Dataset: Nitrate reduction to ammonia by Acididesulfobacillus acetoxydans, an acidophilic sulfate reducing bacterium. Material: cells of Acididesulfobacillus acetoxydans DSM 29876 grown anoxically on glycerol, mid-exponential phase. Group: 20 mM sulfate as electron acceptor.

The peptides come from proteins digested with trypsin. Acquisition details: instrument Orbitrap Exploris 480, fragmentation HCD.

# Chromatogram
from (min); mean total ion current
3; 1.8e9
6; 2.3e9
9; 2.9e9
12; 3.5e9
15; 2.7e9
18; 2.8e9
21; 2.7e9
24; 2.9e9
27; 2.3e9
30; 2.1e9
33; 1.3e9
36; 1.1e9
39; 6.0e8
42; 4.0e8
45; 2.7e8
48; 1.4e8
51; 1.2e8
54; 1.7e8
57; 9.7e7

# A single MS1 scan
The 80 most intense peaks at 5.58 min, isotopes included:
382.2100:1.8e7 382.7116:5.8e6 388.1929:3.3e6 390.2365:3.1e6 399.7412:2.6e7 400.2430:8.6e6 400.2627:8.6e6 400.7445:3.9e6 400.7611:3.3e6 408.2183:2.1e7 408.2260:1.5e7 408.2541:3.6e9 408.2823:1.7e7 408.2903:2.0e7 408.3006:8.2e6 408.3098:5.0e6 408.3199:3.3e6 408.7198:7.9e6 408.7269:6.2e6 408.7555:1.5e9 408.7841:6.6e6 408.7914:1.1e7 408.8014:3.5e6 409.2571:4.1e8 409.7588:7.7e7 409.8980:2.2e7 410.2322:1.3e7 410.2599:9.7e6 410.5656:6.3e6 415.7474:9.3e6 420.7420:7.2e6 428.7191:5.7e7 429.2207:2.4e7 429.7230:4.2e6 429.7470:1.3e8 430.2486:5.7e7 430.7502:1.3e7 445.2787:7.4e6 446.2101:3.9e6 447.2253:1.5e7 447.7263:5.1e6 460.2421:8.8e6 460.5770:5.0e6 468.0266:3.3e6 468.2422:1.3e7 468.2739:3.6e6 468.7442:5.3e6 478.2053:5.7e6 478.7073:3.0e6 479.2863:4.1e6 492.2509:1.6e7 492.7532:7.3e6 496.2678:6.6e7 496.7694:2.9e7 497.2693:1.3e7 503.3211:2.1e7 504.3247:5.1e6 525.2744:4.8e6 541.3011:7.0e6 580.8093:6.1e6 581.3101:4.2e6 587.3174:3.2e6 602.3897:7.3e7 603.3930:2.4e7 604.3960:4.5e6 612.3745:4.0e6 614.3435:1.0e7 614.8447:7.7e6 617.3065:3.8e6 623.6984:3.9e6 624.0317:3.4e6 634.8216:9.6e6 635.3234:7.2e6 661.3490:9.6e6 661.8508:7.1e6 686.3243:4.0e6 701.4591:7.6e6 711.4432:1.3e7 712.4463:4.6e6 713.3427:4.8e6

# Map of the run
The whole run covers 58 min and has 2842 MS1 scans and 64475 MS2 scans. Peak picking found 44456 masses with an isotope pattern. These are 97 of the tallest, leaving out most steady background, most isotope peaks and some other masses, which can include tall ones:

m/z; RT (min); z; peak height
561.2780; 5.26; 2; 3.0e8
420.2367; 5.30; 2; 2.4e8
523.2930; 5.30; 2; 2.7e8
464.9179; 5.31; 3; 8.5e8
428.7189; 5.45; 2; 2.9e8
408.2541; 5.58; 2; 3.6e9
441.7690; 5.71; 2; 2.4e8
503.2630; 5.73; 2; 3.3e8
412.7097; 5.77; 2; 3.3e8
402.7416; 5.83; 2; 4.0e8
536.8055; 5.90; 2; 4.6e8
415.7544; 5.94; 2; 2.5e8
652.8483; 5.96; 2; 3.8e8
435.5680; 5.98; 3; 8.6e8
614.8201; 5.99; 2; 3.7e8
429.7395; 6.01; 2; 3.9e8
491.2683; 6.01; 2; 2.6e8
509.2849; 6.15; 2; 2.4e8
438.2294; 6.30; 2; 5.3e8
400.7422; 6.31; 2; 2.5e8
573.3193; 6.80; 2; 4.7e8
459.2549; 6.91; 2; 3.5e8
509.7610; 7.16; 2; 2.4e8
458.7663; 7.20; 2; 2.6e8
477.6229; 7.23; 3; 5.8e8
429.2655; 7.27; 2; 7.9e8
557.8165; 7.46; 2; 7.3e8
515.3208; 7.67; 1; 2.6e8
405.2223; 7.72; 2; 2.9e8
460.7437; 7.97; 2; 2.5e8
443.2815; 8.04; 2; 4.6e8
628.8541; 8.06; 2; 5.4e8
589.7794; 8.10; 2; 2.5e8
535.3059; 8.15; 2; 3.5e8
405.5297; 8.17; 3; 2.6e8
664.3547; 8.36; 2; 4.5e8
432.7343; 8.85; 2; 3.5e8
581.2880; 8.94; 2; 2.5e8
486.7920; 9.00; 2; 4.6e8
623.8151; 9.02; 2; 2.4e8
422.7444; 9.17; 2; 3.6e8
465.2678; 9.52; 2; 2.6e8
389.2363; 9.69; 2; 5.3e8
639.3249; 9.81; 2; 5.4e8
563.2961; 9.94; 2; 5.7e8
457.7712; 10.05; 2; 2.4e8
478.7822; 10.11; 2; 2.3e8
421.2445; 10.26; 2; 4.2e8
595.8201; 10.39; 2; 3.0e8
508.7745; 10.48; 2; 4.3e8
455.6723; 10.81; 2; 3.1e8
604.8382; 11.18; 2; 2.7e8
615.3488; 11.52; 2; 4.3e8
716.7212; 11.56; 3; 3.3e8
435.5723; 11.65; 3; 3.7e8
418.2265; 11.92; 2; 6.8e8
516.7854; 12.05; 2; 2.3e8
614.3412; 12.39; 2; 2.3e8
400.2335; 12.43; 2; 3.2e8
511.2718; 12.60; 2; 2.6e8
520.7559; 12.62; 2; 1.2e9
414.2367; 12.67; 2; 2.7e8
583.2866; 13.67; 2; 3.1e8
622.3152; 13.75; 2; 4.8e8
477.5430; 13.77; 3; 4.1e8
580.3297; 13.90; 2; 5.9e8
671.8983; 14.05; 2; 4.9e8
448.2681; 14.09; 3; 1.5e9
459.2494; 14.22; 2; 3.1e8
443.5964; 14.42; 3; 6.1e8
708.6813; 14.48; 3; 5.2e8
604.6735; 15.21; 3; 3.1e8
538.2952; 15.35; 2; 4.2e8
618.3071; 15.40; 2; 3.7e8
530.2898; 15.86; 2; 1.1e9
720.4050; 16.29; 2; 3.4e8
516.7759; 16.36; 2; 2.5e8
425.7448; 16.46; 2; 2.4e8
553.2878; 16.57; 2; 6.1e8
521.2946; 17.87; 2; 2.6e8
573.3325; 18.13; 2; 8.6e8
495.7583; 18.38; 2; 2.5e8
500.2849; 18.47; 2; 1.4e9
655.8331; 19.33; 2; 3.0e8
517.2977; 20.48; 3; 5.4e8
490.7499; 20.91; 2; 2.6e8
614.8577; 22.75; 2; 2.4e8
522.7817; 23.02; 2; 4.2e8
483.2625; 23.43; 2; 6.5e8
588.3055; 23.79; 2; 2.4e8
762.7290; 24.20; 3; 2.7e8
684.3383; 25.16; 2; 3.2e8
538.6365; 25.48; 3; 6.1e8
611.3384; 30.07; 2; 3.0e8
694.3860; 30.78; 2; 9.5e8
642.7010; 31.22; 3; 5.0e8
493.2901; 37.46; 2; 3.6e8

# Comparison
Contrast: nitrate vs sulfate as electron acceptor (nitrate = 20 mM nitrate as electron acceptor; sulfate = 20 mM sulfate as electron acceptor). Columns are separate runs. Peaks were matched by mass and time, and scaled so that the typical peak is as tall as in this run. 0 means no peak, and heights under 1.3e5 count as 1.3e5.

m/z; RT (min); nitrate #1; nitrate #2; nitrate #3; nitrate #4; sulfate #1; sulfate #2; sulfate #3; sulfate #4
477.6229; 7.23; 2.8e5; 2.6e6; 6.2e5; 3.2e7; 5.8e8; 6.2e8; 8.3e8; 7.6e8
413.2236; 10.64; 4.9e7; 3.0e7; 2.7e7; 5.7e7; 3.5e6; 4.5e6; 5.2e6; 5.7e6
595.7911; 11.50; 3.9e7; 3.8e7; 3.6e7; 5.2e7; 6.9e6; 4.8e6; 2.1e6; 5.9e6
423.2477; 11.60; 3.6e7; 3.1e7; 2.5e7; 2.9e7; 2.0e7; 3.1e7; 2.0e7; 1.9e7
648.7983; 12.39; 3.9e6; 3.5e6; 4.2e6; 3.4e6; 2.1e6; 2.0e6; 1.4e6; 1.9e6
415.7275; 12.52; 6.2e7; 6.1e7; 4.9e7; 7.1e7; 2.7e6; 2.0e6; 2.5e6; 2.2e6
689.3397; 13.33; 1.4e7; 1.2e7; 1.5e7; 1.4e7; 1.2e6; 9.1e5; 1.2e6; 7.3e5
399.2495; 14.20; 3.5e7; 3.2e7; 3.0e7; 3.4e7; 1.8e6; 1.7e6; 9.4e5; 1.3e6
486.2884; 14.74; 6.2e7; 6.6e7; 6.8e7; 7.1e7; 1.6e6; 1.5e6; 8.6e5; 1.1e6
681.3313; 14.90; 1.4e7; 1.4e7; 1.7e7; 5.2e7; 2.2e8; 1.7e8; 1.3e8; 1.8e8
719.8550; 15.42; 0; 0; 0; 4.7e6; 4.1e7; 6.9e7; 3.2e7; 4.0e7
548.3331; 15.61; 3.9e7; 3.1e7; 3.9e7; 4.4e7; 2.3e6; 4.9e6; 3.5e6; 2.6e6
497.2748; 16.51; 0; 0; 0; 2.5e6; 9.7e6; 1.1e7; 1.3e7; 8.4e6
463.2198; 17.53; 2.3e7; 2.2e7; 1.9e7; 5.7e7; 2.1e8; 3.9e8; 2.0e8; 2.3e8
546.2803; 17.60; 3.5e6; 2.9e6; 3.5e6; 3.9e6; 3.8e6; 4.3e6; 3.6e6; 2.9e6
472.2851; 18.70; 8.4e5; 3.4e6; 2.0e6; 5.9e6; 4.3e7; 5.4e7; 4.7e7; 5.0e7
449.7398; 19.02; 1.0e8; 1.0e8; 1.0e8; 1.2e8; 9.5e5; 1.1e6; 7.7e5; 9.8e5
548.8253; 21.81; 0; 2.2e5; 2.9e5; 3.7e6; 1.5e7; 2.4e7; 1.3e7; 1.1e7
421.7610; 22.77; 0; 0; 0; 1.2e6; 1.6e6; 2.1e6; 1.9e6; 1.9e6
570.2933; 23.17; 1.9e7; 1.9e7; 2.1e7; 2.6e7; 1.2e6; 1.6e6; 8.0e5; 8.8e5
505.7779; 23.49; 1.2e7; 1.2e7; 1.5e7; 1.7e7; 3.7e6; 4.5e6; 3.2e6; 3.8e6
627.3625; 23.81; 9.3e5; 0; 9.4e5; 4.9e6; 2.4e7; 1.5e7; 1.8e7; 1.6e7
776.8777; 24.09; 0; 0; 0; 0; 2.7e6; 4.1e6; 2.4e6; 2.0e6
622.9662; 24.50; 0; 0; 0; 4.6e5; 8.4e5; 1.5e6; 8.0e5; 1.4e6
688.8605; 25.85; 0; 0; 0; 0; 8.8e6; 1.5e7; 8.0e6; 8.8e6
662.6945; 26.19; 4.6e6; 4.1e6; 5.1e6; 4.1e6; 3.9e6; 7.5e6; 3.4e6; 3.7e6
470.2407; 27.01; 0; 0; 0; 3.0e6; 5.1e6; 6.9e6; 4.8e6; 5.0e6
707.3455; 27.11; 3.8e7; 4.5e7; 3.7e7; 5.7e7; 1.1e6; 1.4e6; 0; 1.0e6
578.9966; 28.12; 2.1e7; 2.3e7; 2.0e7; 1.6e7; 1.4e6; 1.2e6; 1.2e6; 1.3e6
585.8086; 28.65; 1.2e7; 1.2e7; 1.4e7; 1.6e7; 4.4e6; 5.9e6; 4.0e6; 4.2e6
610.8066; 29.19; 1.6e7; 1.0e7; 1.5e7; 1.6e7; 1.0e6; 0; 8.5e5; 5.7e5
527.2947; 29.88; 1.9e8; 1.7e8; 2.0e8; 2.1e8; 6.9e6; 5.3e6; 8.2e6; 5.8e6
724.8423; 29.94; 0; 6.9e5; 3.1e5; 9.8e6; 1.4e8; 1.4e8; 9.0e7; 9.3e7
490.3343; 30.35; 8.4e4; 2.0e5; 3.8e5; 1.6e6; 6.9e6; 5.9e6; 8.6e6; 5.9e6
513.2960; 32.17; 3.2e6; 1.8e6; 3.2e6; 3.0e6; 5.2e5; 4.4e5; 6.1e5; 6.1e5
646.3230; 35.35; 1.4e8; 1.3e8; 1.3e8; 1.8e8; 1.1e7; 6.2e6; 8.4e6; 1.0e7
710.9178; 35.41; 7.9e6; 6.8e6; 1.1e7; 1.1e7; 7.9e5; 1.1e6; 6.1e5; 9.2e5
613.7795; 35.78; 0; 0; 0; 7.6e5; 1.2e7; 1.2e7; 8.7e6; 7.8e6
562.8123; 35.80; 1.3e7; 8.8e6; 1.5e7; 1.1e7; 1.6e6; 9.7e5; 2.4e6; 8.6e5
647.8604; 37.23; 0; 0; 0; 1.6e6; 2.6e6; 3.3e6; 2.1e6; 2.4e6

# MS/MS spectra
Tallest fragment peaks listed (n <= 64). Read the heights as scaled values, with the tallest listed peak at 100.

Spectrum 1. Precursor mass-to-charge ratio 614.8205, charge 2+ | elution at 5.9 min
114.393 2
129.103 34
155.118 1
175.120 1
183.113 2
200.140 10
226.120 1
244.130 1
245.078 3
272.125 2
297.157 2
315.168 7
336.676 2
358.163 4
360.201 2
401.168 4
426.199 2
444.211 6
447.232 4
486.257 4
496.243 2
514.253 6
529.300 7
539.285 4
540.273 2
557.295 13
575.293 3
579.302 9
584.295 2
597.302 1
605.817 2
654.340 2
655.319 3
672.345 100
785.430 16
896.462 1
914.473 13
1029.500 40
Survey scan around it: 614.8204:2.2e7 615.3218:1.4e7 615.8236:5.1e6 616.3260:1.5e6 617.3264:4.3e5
Interpretation: AKDELPQSGAGR - high
Peak labels:
m/z 672.345: y7
m/z 1029.500: y10
m/z 785.430: y8
m/z 914.473: y9
m/z 557.295: b5
m/z 200.140: b2
m/z 579.302: y11^2
m/z 529.300: a5
m/z 315.168: b3
m/z 444.211: b4
m/z 447.232: y5
m/z 358.163: int DEL
m/z 486.257: int KDEL
m/z 539.285: b5-H2O
m/z 575.293: y6
m/z 245.078: int DE
m/z 655.319: y7-NH3
m/z 360.201: y4
m/z 426.199: b4-H2O
m/z 605.817: prec-H2O^2
m/z 297.157: b3-H2O
m/z 336.676: y7^2
m/z 540.273: b5-NH3
m/z 183.113: b2-NH3
m/z 226.120: int PQ
m/z 896.462: y9-H2O
m/z 244.130: int KD
m/z 175.120: y1

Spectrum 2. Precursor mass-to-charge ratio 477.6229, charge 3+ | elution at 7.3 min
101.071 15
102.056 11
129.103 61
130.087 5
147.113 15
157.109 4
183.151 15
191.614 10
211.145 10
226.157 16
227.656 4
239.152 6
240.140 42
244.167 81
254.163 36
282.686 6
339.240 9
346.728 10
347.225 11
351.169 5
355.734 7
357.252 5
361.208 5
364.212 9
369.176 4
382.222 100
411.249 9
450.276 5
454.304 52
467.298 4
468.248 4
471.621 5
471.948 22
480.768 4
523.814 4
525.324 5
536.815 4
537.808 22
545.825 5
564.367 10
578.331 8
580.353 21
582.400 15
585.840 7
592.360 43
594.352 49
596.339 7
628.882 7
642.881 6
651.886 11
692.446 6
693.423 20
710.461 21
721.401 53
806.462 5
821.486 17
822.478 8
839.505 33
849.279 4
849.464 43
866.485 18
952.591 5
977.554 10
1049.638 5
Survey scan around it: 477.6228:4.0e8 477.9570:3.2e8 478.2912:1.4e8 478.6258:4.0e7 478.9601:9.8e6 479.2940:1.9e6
Interpretation: RPQPLEQKPLPK - high
Peak labels:
m/z 382.222: b3
m/z 244.167: y2
m/z 129.103: y1-H2O
m/z 721.401: b6
m/z 454.304: y4
m/z 594.352: b10^2
m/z 849.464: b7
m/z 592.360: b5
m/z 240.140: b4^2
m/z 254.163: b2
m/z 839.505: y7
m/z 537.808: b9^2
m/z 471.948: prec-NH3^3
m/z 580.353: y10-H2O^2
m/z 710.461: y6
m/z 821.486: y7-H2O
m/z 226.157: y2-H2O
m/z 101.071: immonium Q
m/z 147.113: y1
m/z 183.151: int PL-CO
m/z 582.400: y5
m/z 102.056: immonium E
m/z 191.614: b3^2
m/z 211.145: int PL
m/z 977.554: b8
m/z 564.367: a5
m/z 339.240: y3-H2O
m/z 411.249: y7-H2O^2
m/z 364.212: b3-H2O
m/z 822.478: y7-NH3
m/z 585.840: b10-NH3^2
m/z 596.339: int PLEQK
m/z 355.734: y6^2
m/z 642.881: b11^2
m/z 952.591: y8
m/z 471.621: prec-H2O^3
m/z 130.087: y1-NH3
m/z 361.208: b6^2
m/z 525.324: y9^2
m/z 357.252: y3
m/z 1049.638: y9
m/z 227.656: y4^2
m/z 467.298: int QKPL
m/z 480.768: b8-NH3^2
m/z 468.248: int QPLE

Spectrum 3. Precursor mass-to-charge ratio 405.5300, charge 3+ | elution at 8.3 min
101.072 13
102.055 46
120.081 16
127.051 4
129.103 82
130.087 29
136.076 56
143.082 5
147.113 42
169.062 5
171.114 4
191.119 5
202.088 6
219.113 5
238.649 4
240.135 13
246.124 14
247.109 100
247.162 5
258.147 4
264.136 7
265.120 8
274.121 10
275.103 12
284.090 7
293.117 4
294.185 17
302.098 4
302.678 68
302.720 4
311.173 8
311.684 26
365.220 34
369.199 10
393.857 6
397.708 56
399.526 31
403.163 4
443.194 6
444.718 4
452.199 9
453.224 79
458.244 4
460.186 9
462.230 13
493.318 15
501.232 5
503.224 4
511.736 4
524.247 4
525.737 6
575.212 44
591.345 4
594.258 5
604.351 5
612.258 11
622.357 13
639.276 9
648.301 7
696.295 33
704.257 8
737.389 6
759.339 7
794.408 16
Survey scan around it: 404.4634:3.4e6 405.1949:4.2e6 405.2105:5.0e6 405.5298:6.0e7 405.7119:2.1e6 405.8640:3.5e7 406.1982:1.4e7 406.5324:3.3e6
Interpretation: QYEGDEKAFK - high
Peak labels:
m/z 129.103: y1-H2O
m/z 453.224: y8-H2O^2
m/z 302.678: y5-H2O^2
m/z 136.076: immonium Y
m/z 397.708: y7^2
m/z 102.055: immonium E
m/z 575.212: b5-H2O
m/z 147.113: y1
m/z 365.220: y3
m/z 399.526: prec-H2O^3
m/z 130.087: y1-NH3
m/z 311.684: y5^2
m/z 294.185: y2
m/z 794.408: y7
m/z 120.081: immonium F
m/z 493.318: y4
m/z 240.135: int EK-H2O
m/z 101.072: a1
m/z 462.230: y8^2
m/z 622.357: y5
m/z 275.103: b2-NH3
m/z 274.121: b2-H2O
m/z 369.199: y6^2
m/z 452.199: b8-H2O^2
m/z 460.186: b4-H2O
m/z 265.120: int YE-CO
m/z 704.257: b6-H2O
m/z 264.136: a2
m/z 284.090: int EGD-H2O
m/z 737.389: y6
m/z 525.737: b9-H2O^2
m/z 191.119: int AF-CO
m/z 247.162: y4^2
m/z 219.113: int AF
m/z 604.351: y5-H2O
m/z 403.163: b3-H2O
m/z 302.098: int EGD
m/z 238.649: y4-NH3^2
m/z 293.117: int YE
m/z 258.147: int EK

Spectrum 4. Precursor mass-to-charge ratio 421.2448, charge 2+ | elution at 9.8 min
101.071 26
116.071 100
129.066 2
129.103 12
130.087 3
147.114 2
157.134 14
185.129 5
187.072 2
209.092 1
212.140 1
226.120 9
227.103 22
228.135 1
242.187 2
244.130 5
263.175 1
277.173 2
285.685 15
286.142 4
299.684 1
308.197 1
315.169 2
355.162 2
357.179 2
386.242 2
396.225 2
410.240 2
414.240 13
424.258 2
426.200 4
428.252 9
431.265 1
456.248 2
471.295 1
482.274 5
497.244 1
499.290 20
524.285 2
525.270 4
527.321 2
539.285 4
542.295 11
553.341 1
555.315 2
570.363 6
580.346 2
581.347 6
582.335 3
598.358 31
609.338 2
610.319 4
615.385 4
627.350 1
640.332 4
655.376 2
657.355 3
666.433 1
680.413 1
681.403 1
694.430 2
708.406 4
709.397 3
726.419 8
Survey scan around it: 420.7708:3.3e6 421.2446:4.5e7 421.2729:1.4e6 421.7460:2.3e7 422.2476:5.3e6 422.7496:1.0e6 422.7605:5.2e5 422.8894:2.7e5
Interpretation: ALKDAVQP - high
Peak labels:
m/z 116.071: y1
m/z 598.358: b6
m/z 101.071: immonium Q
m/z 227.103: y2-NH3
m/z 499.290: b5
m/z 157.134: a2
m/z 414.240: y4
m/z 428.252: b4
m/z 226.120: y2-H2O
m/z 726.419: b7
m/z 570.363: a6
m/z 244.130: y2
m/z 185.129: b2
m/z 708.406: b7-H2O
m/z 286.142: int DAV
m/z 640.332: y6-NH3
m/z 657.355: y6
m/z 709.397: b7-NH3
m/z 315.169: int KDA
m/z 580.346: b6-H2O
m/z 187.072: int DA
m/z 396.225: y4-H2O
m/z 242.187: int LK
m/z 410.240: b4-H2O
m/z 228.135: int VQ
m/z 299.684: b6^2
m/z 471.295: a5

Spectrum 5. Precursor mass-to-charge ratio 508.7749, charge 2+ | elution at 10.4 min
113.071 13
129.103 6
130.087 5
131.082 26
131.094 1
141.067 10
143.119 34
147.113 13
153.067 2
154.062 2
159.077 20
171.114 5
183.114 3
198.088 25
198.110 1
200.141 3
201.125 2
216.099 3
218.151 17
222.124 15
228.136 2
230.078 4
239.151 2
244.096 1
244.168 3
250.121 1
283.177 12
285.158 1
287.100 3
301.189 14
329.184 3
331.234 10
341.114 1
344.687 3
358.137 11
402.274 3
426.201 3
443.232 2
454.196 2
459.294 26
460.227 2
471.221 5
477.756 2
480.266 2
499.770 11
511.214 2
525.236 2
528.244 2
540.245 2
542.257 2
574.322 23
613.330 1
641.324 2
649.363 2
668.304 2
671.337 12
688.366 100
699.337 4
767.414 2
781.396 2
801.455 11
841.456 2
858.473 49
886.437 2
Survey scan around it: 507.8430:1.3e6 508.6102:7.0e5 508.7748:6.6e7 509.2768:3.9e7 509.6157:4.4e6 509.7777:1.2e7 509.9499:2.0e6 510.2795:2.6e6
Interpretation: GTGINDGALAK - high
Peak labels:
m/z 688.366: y7
m/z 858.473: y9
m/z 143.119: int GI-CO
m/z 459.294: y5
m/z 131.082: a2
m/z 198.088: b3-H2O
m/z 574.322: y6
m/z 159.077: b2
m/z 218.151: y2
m/z 301.189: a4
m/z 147.113: y1
m/z 671.337: y7-NH3
m/z 801.455: y8
m/z 358.137: int NDGA
m/z 499.770: prec-H2O^2
m/z 331.234: y3
m/z 141.067: b2-H2O
m/z 129.103: y1-H2O
m/z 171.114: int GI
m/z 130.087: y1-NH3
m/z 230.078: int ND
m/z 426.201: b5-NH3
m/z 216.099: b3
m/z 402.274: y4
m/z 329.184: b4
m/z 344.687: y7^2
m/z 287.100: int NDG
m/z 200.141: y2-H2O
m/z 201.125: y2-NH3
m/z 480.266: y10^2
m/z 668.304: b8-H2O
m/z 540.245: b6-H2O
m/z 228.136: int IN
m/z 244.096: int DGA
m/z 285.158: int GIN

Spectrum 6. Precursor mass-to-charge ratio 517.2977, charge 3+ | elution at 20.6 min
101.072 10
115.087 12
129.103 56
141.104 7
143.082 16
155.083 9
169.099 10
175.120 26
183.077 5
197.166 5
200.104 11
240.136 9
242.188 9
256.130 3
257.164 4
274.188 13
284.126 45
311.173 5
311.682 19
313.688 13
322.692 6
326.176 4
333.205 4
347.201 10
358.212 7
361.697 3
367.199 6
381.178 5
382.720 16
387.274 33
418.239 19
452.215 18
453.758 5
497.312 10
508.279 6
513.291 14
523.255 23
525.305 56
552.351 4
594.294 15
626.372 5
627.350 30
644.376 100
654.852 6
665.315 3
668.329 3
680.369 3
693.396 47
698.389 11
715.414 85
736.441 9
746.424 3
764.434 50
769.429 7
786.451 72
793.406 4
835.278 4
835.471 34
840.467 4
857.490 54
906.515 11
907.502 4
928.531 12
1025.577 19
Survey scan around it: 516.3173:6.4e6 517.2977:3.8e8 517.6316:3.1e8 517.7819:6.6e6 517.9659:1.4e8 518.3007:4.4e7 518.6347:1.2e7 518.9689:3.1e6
Interpretation: KIPGEPAAAAQELVR - high
Peak labels:
m/z 644.376: y5
m/z 715.414: y6
m/z 786.451: y7
m/z 525.305: b5
m/z 857.490: y8
m/z 764.434: b8
m/z 693.396: b7
m/z 284.126: int PGE
m/z 835.471: b9
m/z 387.274: y3
m/z 627.350: y5-NH3
m/z 175.120: y1
m/z 523.255: int PGEPAA
m/z 311.682: b6^2
m/z 418.239: b9^2
m/z 1025.577: y10
m/z 452.215: int PGEPA
m/z 382.720: b8^2
m/z 143.082: int AA
m/z 513.291: y10^2
m/z 274.188: y2
m/z 313.688: y5-H2O^2
m/z 928.531: y9
m/z 115.087: int AA-CO
m/z 200.104: int AQ
m/z 906.515: b10
m/z 698.389: y6-NH3
m/z 101.072: immonium Q
m/z 347.201: b7^2
m/z 169.099: int PA
m/z 497.312: a5
m/z 155.083: int PG
m/z 240.136: int PAA
m/z 242.188: b2
m/z 736.441: a8
m/z 141.104: int PA-CO
m/z 769.429: y7-NH3
m/z 358.212: y6^2
m/z 322.692: y5^2
m/z 508.279: b5-NH3
m/z 654.852: y13^2
m/z 311.173: int PAAA
m/z 453.758: b10^2
m/z 381.178: int PGEP
m/z 840.467: y8-NH3
m/z 257.164: y2-NH3
m/z 746.424: b8-H2O

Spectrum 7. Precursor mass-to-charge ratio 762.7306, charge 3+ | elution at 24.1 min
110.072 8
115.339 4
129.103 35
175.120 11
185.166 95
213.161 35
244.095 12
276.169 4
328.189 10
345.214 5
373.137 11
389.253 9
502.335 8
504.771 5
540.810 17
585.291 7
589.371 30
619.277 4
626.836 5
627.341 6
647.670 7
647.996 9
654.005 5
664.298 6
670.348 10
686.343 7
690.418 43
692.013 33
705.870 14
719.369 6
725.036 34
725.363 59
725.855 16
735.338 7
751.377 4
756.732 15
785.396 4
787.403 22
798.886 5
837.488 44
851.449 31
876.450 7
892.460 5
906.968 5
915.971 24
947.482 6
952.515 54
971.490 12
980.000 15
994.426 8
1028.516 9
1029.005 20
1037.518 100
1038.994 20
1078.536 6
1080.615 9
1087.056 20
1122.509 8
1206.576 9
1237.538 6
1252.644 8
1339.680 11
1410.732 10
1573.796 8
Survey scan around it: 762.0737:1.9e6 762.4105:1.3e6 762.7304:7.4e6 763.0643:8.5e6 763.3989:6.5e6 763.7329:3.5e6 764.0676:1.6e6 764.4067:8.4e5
Interpretation: IVDQEKYASGDKDFTSILTR - high
Peak labels:
m/z 1037.518: y18^2
m/z 185.166: a2
m/z 952.515: y8
m/z 837.488: y7
m/z 690.418: y6
m/z 213.161: b2
m/z 725.036: y19^3
m/z 692.013: y18^3
m/z 851.449: y15^2
m/z 589.371: y5
m/z 915.971: y16^2
m/z 787.403: y14^2
m/z 1029.005: y18-NH3^2
m/z 1087.056: y19^2
m/z 540.810: y9^2
m/z 980.000: y17^2
m/z 756.732: prec-H2O^3
m/z 705.870: y13^2
m/z 971.490: y17-NH3^2
m/z 244.095: int DQ
m/z 175.120: y1
m/z 373.137: int DQE
m/z 328.189: b3
m/z 1410.732: y13
m/z 670.348: y12^2
m/z 389.253: y3
m/z 1206.576: b11
m/z 1028.516: y18-H2O^2
m/z 1080.615: y9
m/z 502.335: y4
m/z 1573.796: y14
m/z 585.291: b5
m/z 876.450: b7
m/z 947.482: b8
m/z 1078.536: y19-NH3^2
m/z 627.341: y11^2+i
m/z 906.968: y16-H2O^2
m/z 626.836: y11^2
m/z 798.886: b14^2
m/z 276.169: y2

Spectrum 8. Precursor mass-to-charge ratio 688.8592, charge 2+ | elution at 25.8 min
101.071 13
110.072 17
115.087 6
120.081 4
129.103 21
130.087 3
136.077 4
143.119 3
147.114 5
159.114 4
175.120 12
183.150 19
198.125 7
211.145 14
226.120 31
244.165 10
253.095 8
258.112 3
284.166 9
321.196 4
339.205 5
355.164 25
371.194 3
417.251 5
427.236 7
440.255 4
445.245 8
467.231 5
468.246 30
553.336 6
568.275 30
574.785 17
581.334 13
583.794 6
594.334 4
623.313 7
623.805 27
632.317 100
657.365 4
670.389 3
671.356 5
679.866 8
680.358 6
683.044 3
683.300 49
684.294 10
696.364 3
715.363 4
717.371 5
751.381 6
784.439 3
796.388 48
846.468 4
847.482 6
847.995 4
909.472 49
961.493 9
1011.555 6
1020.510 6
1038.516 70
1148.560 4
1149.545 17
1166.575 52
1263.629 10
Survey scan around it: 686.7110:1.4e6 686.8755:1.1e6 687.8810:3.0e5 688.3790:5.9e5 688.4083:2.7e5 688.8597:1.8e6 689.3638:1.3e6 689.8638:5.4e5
Interpretation: LPQELIDTYER - high
Peak labels:
m/z 632.317: y10^2
m/z 1038.516: y8
m/z 1166.575: y9
m/z 909.472: y7
m/z 683.300: y5
m/z 796.388: y6
m/z 226.120: int PQ
m/z 468.246: b4
m/z 568.275: y4
m/z 623.805: y10-NH3^2
m/z 355.164: int PQE
m/z 183.150: a2
m/z 1149.545: y9-NH3
m/z 574.785: y9-H2O^2
m/z 211.145: b2
m/z 101.071: immonium Q
m/z 581.334: b5
m/z 175.120: y1
m/z 1263.629: y10
m/z 198.125: int PQ-CO
m/z 623.313: y10-H2O^2
m/z 553.336: a5
m/z 583.794: y9^2
m/z 1020.510: y8-H2O
m/z 467.231: y3
m/z 339.205: b3
m/z 136.077: immonium Y
m/z 440.255: a4
m/z 1148.560: y9-H2O
m/z 321.196: b3-H2O
m/z 696.364: int PQELID
m/z 258.112: int QE
m/z 371.194: int QEL

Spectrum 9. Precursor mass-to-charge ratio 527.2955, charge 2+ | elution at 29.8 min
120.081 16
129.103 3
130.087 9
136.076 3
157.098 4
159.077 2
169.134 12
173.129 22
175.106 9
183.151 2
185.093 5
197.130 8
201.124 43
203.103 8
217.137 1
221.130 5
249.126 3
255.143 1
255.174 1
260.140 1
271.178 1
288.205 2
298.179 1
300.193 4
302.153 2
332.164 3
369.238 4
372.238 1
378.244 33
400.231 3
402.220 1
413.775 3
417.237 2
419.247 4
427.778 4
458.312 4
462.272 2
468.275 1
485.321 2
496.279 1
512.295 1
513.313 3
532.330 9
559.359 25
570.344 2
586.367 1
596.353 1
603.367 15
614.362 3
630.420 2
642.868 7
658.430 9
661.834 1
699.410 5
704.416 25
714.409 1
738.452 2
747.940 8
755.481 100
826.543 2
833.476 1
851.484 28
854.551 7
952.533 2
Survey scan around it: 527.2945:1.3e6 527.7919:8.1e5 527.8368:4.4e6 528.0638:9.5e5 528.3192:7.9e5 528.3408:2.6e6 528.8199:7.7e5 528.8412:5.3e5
Interpretation: TTFTALMLR - high
Peak labels:
m/z 851.484: y7
m/z 704.416: y6
m/z 120.081: immonium F
m/z 603.367: y5
m/z 175.106: a2
m/z 532.330: y4
m/z 203.103: b2
m/z 185.093: b2-H2O
m/z 419.247: y3
m/z 332.164: b3-H2O
m/z 417.237: y7-H2O^2
m/z 952.533: y8
m/z 288.205: y2
m/z 833.476: y7-H2O
m/z 402.220: y3-NH3
m/z 271.178: y2-NH3
Probably mixed in: SLVPVTGLLR (2+), giving b2 201.124, b3 300.193, y4 458.312, y5 559.359, y6 658.430, y7 755.481, y8 854.551

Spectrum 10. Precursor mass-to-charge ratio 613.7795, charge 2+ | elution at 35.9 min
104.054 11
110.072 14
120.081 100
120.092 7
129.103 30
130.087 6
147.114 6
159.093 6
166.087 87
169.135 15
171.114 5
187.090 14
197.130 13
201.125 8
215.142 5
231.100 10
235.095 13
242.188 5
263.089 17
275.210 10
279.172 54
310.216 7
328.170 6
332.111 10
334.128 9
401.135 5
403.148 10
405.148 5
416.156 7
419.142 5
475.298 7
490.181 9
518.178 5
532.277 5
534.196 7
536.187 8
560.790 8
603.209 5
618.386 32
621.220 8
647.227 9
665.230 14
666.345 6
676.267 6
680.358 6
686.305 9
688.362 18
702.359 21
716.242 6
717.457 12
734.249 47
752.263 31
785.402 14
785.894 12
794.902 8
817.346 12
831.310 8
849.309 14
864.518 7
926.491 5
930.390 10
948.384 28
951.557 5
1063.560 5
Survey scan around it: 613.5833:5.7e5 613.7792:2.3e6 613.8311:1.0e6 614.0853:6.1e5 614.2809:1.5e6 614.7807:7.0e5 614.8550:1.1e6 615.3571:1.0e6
Interpretation: MMASDESPVLF - high
Peak labels:
m/z 120.081: immonium F
m/z 166.087: y1
m/z 279.172: y2
m/z 734.249: b7-H2O
m/z 752.263: b7
m/z 948.384: b9
m/z 263.089: b2
m/z 169.135: int PV-CO
m/z 849.309: b8
m/z 665.230: b6
m/z 197.130: int PV
m/z 235.095: a2
m/z 104.054: immonium M
m/z 403.148: b4-H2O
m/z 332.111: int SDE
m/z 334.128: b3
m/z 536.187: b5
m/z 831.310: b8-H2O
m/z 475.298: y4
m/z 310.216: int PVL
m/z 518.178: b5-H2O
m/z 419.142: int SDES
m/z 405.148: int MASD
Probably mixed in: TPKLDELEHGPWPSFVTEIKK (4+), giving y1 147.114, y2 275.210, y5 618.386, y6 717.457, y7 864.518, b8 926.491, y8 951.557

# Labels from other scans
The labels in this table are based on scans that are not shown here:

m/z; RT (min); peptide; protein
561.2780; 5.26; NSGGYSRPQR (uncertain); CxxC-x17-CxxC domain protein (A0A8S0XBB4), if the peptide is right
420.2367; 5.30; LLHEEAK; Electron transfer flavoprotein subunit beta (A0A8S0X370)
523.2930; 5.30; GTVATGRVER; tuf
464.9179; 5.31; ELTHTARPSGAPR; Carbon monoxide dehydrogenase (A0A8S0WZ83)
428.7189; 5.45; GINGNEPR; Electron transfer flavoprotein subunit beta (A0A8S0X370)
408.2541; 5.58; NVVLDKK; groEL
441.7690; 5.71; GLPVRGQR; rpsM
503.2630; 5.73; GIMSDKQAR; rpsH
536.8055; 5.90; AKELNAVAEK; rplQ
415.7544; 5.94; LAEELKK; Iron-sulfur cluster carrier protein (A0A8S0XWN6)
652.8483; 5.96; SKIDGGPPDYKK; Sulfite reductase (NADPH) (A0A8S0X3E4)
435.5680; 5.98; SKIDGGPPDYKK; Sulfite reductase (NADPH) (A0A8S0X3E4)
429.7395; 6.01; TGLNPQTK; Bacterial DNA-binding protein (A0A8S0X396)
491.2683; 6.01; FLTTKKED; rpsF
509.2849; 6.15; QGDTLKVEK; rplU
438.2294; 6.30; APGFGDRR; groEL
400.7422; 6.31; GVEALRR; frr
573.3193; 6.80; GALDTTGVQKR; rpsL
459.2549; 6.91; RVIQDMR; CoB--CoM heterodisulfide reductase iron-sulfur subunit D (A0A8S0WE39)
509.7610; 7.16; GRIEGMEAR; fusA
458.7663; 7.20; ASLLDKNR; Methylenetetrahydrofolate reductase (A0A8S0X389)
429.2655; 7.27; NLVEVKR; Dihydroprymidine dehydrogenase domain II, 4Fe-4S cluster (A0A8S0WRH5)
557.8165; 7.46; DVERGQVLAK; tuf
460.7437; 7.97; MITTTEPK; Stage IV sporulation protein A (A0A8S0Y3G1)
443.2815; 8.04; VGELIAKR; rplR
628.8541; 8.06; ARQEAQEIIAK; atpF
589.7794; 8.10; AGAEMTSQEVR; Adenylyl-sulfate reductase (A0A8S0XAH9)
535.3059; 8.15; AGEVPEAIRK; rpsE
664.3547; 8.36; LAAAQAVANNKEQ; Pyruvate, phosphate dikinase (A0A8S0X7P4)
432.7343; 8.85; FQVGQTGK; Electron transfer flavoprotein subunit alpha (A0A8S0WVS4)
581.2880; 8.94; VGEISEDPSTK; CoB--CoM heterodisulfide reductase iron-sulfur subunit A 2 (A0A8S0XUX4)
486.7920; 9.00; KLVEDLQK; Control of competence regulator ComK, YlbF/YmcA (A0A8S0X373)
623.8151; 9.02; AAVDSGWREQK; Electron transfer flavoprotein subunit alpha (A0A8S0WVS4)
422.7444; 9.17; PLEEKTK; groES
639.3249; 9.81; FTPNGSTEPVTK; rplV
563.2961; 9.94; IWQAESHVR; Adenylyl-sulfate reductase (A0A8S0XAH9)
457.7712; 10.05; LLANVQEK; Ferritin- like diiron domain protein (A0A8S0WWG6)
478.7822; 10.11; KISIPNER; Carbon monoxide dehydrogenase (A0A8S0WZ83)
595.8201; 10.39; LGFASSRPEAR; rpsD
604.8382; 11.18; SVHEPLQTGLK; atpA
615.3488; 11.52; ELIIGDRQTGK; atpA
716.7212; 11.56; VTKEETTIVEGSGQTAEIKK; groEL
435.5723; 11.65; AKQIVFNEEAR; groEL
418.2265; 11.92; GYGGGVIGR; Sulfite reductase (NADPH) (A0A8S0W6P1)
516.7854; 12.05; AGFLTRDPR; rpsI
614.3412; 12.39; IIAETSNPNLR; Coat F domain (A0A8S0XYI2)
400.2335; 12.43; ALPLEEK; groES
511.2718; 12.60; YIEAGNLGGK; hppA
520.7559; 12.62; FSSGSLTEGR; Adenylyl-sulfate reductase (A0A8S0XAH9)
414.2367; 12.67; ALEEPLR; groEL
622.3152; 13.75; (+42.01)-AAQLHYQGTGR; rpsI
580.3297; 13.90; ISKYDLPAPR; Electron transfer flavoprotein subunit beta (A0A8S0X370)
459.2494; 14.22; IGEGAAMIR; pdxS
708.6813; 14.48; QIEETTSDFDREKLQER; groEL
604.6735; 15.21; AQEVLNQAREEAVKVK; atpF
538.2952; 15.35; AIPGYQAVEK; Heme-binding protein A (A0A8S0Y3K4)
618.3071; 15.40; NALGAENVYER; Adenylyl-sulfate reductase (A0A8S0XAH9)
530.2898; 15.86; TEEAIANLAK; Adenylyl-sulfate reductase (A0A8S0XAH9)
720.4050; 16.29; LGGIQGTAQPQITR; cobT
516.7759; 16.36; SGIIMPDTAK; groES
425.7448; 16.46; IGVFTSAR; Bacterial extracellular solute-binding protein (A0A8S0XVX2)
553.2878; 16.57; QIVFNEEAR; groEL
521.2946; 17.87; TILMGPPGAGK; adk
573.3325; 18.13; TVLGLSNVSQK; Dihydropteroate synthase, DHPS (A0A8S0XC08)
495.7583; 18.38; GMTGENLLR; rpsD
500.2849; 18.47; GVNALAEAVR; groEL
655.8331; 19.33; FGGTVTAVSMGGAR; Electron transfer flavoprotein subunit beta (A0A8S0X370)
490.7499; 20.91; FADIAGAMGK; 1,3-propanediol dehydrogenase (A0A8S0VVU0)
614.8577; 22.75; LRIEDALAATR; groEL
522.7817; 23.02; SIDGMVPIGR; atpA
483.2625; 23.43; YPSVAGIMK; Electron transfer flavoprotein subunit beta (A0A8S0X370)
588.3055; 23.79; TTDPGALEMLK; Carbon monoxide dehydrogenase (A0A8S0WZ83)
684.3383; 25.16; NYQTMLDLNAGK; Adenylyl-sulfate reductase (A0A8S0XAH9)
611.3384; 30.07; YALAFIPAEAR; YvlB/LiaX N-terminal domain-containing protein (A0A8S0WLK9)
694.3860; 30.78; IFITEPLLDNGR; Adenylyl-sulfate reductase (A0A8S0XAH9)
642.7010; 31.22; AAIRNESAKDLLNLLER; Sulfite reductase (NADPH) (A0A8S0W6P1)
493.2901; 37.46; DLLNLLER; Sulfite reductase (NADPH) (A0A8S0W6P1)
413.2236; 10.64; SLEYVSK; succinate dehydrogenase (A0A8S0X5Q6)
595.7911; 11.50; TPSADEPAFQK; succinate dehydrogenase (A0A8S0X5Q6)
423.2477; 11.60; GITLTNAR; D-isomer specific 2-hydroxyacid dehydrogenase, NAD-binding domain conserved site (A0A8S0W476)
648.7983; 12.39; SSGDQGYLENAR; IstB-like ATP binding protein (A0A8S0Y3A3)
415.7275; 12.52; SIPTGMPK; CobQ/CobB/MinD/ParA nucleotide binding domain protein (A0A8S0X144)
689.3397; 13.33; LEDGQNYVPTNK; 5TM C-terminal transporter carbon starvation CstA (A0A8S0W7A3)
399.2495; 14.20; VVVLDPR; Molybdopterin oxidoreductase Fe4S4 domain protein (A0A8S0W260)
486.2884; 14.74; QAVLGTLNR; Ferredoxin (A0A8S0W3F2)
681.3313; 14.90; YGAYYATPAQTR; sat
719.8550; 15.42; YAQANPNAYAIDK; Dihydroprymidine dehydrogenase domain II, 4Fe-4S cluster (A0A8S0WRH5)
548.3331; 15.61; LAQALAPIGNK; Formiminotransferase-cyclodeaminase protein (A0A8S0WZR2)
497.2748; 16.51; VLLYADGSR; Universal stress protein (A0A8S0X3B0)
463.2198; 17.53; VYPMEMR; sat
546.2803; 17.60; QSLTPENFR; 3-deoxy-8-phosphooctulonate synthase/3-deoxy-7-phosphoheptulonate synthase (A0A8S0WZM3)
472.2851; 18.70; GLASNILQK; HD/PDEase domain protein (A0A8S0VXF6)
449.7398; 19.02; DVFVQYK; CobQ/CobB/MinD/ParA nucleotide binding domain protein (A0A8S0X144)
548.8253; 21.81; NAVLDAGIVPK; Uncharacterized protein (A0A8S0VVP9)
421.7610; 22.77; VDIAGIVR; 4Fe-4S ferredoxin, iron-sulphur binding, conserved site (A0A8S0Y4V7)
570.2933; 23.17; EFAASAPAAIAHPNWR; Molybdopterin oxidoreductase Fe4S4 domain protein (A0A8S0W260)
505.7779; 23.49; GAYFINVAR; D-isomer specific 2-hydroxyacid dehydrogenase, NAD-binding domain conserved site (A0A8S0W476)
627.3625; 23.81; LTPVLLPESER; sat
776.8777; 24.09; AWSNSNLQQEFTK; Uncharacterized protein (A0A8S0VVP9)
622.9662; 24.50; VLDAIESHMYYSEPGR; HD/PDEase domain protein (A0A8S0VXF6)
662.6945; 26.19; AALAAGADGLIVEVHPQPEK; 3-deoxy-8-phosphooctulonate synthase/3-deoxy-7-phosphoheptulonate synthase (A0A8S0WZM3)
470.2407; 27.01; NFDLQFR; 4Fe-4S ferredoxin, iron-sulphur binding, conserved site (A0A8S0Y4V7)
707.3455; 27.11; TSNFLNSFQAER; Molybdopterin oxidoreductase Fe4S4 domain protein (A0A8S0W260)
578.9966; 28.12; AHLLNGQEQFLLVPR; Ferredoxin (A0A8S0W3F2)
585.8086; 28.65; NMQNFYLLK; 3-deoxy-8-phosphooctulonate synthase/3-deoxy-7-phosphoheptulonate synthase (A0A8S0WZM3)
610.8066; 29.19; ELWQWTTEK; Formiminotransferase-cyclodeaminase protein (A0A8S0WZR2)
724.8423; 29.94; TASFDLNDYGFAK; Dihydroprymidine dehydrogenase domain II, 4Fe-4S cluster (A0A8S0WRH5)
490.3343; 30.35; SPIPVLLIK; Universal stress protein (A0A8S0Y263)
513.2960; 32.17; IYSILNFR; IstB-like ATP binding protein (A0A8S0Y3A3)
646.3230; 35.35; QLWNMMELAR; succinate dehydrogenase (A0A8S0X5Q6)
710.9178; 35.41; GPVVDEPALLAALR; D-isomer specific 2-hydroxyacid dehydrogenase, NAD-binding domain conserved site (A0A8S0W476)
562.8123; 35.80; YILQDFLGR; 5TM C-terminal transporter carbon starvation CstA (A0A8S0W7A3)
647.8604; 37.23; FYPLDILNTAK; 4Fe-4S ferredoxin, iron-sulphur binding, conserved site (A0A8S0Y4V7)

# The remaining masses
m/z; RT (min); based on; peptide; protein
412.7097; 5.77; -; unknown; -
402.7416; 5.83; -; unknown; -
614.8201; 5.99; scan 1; AKDELPQSGAGR; Stage IV sporulation protein A (A0A8S0Y3G1)
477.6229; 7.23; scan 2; RPQPLEQKPLPK; Dihydroprymidine dehydrogenase domain II, 4Fe-4S cluster (A0A8S0WRH5)
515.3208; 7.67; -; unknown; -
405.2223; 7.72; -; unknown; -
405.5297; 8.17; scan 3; QYEGDEKAFK; Adenylyl-sulfate reductase (A0A8S0XAH9)
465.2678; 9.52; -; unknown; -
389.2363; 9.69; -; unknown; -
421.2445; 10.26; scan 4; ALKDAVQP; Bacterial DNA-binding protein (A0A8S0X396)
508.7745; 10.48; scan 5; GTGINDGALAK; cobT
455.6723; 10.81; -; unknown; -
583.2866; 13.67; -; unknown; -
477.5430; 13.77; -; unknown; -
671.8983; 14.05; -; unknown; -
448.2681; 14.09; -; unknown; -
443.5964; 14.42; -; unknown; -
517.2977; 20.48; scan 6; KIPGEPAAAAQELVR; Electron transfer flavoprotein subunit beta (A0A8S0X370)
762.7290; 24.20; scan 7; IVDQEKYASGDKDFTSILTR; Extracellular ligand-binding receptor (A0A8S0XAH4)
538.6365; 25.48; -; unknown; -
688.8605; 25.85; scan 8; LPQELIDTYER; Universal stress protein (A0A8S0Y263)
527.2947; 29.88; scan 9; TTFTALMLR; CobQ/CobB/MinD/ParA nucleotide binding domain protein (A0A8S0X144)
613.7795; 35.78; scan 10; MMASDESPVLF; Universal stress protein (A0A8S0X3B0)

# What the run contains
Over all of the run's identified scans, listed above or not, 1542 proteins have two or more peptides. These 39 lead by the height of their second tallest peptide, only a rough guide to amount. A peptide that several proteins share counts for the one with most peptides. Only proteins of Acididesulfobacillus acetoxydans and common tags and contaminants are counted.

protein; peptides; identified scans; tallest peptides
Chaperonin GroEL (groEL, A0A8S0XW11); 94; 916; 3.6e9 1.4e9 6.1e8
Adenylyl-sulfate reductase (DEACI_0465, A0A8S0XAH9); 75; 499; 1.2e9 1.1e9 9.5e8
Electron transfer flavoprotein subunit beta (DEACI_0459, A0A8S0X370); 31; 399; 6.5e8 5.9e8 5.4e8
Dihydroprymidine dehydrogenase domain II, 4Fe-4S cluster (DEACI_4127, A0A8S0WRH5); 67; 252; 7.9e8 5.8e8 1.4e8
Sulfite reductase (NADPH) (DEACI_0668, A0A8S0W6P1); 34; 306; 6.8e8 5.0e8 3.6e8
ATP synthase subunit alpha (atpA, A0A8S0W1Q7); 30; 121; 4.3e8 4.2e8 2.7e8
Bacterial DNA-binding protein (DEACI_0534, A0A8S0X396); 12; 130; 4.2e8 3.9e8 1.2e8
Nicotinate-nucleotide--dimethylbenzimidazole phosphoribosyltransferase (cobT, A0A8S0XBY8); 17; 84; 4.3e8 3.4e8 1.0e8
Co-chaperonin GroES (groES, A0A8S0XB40); 28; 120; 3.6e8 3.2e8 2.5e8
ATP synthase subunit b (atpF, A0A8S0X330); 16; 43; 5.4e8 3.1e8 1.8e8
Elongation factor Tu (tuf, A0A8S0W6T7); 28; 359; 7.3e8 2.7e8 2.2e8
Stage IV sporulation protein A (DEACI_2607, A0A8S0Y3G1); 45; 196; 3.7e8 2.5e8 1.3e8
Small ribosomal subunit protein uS4 (rpsD, A0A8S0XVB0); 20; 68; 3.0e8 2.5e8 5.3e7
Electron transfer flavoprotein subunit alpha (DEACI_0460, A0A8S0WVS4); 37; 361; 3.5e8 2.4e8 2.3e8
Carbon monoxide dehydrogenase (DEACI_1305, A0A8S0WZ83); 39; 347; 8.5e8 2.4e8 2.3e8
Pyridoxal 5'-phosphate synthase subunit PdxS (pdxS, A0A8S0XAI0); 22; 96; 3.1e8 2.4e8 1.1e8
Small ribosomal subunit protein uS9 (rpsI, A0A8S0W201); 16; 40; 4.8e8 2.3e8 1.7e8
Methylenetetrahydrofolate reductase (DEACI_0514, A0A8S0X389); 21; 99; 2.6e8 2.2e8 1.1e8
Pyruvate, phosphate dikinase (DEACI_1288, A0A8S0X7P4); 32; 73; 4.5e8 2.2e8 8.7e7
Sulfate adenylyltransferase (sat, A0A8S0WL52); 27; 337; 2.2e8 2.1e8 1.6e8
Sulfite reductase (NADPH) (DEACI_0669, A0A8S0X3E4); 32; 160; 8.6e8 2.1e8 2.0e8
CoB--CoM heterodisulfide reductase 1 iron-sulfur subunit A (DEACI_0457, A0A8S0W1S7); 32; 92; 2.3e8 2.0e8 1.7e8
Formate--tetrahydrofolate ligase (fhs, A0A8S0VVP6); 43; 539; 2.2e8 1.9e8 8.9e7
Putative K(+)-stimulated pyrophosphate-energized sodium pump (hppA, A0A8S0VVN1); 18; 46; 2.6e8 1.9e8 2.2e7
Small ribosomal subunit protein uS12 (rpsL, A0A8S0XAM9); 14; 121; 4.7e8 1.8e8 1.1e8
Small ribosomal subunit protein uS8 (rpsH, A0A8S0Y202); 12; 41; 3.3e8 1.8e8 5.6e7
Glyceraldehyde-3-phosphate dehydrogenase (DEACI_2591, A0A8S0X5T8); 23; 150; 1.7e8 1.6e8 9.0e7
Elongation factor G (fusA, A0A8S0W1Y7); 40; 107; 2.4e8 1.6e8 1.1e8
MarR-type HTH domain (DEACI_0670, A0A8S0WW30); 17; 71; 1.8e8 1.6e8 1.5e8
Basic membrane protein (DEACI_0588, A0A8S0XX55); 20; 52; 1.7e8 1.6e8 7.7e7
Small ribosomal subunit protein uS13 (rpsM, A0A8S0Y203); 11; 37; 2.4e8 1.6e8 1.3e8
ATP synthase subunit beta (atpD, A0A8S0XAE2); 29; 198; 2.2e8 1.5e8 1.4e8
Heme-binding protein A (DEACI_2838, A0A8S0Y3K4); 24; 98; 4.2e8 1.5e8 1.0e8
Large ribosomal subunit protein uL18 (rplR, A0A8S0XVA5); 9; 13; 4.6e8 1.5e8 7.0e7
YvlB/LiaX N-terminal domain-containing protein (DEACI_0703, A0A8S0WLK9); 14; 54; 3.0e8 1.4e8 1.9e7
Small ribosomal subunit protein uS10 (rpsJ, A0A8S0X3J1); 14; 42; 2.1e8 1.4e8 7.2e7
Electron transfer flavoprotein small subunit (DEACI_2541, A0A8S0WZA0); 41; 183; 1.3e8 1.3e8 7.1e7
Pyridoxal 5'-phosphate synthase (DEACI_2119, A0A8S0X1T7); 10; 50; 1.3e8 1.3e8 3.0e7
Large ribosomal subunit protein uL11 (rplK, A0A8S0W6S9); 7; 29; 1.3e8 1.3e8 3.7e7

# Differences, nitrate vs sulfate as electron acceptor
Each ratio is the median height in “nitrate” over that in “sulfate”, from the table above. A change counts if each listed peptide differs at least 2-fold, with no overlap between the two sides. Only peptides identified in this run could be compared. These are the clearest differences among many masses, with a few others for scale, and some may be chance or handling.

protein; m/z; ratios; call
Ferredoxin (DEACI_1551, A0A8S0W3F2); 486.2884, 578.9966; 52, 16; higher in nitrate
CobQ/CobB/MinD/ParA nucleotide binding domain protein (DEACI_0223, A0A8S0X144); 527.2947, 415.7275, 449.7398; 31, 26, 100; higher in nitrate
Molybdopterin oxidoreductase Fe4S4 domain protein (DEACI_1011, A0A8S0W260); 399.2495, 570.2933, 707.3455; 22, 19, 40; higher in nitrate
Formiminotransferase-cyclodeaminase protein (DEACI_2511, A0A8S0WZR2); 548.3331, 610.8066; 13, 22; higher in nitrate
5TM C-terminal transporter carbon starvation CstA (DEACI_1102, A0A8S0W7A3); 562.8123, 689.3397; 9.3, 13; higher in nitrate
succinate dehydrogenase (DEACI_2530, A0A8S0X5Q6); 646.3230, 595.7911, 413.2236; 15, 7.2, 8.1; higher in nitrate
IstB-like ATP binding protein (DEACI_2525, A0A8S0Y3A3); 648.7983, 513.2960; 1.9, 5.5; no clear change
D-isomer specific 2-hydroxyacid dehydrogenase, NAD-binding domain conserved site (DEACI_1960, A0A8S0W476); 423.2477, 505.7779, 710.9178; 1.5, 3.6, 11; no clear change
3-deoxy-8-phosphooctulonate synthase/3-deoxy-7-phosphoheptulonate synthase (DEACI_2591, A0A8S0WZM3); 585.8086, 662.6945, 546.2803; 3, 1.1, 0.95; no clear change
Sulfate adenylyltransferase (sat, A0A8S0WL52); 681.3313, 463.2198, 627.3625; 0.089, 0.1, 0.055; lower in nitrate
HD/PDEase domain protein (DEACI_2523, A0A8S0VXF6); 472.2851, 622.9662; 0.056, under 0.12; lower in nitrate
4Fe-4S ferredoxin, iron-sulphur binding, conserved site (DEACI_4128, A0A8S0Y4V7); 470.2407, 647.8604, 421.7610; under 0.026, under 0.052, under 0.068; lower in nitrate
Uncharacterized protein (DEACI_0572, A0A8S0VVP9); 548.8253, 776.8777; 0.018, under 0.051; lower in nitrate
Universal stress protein (DEACI_1018, A0A8S0Y263); 688.8605, 490.3343; under 0.015, 0.045; lower in nitrate
Universal stress protein (DEACI_0569, A0A8S0X3B0); 613.7795, 497.2748; under 0.013, under 0.013; lower in nitrate
Dihydroprymidine dehydrogenase domain II, 4Fe-4S cluster (DEACI_4127, A0A8S0WRH5); 477.6229, 724.8423, 719.8550; 0.0023, 0.0043, under 0.0032; lower in nitrate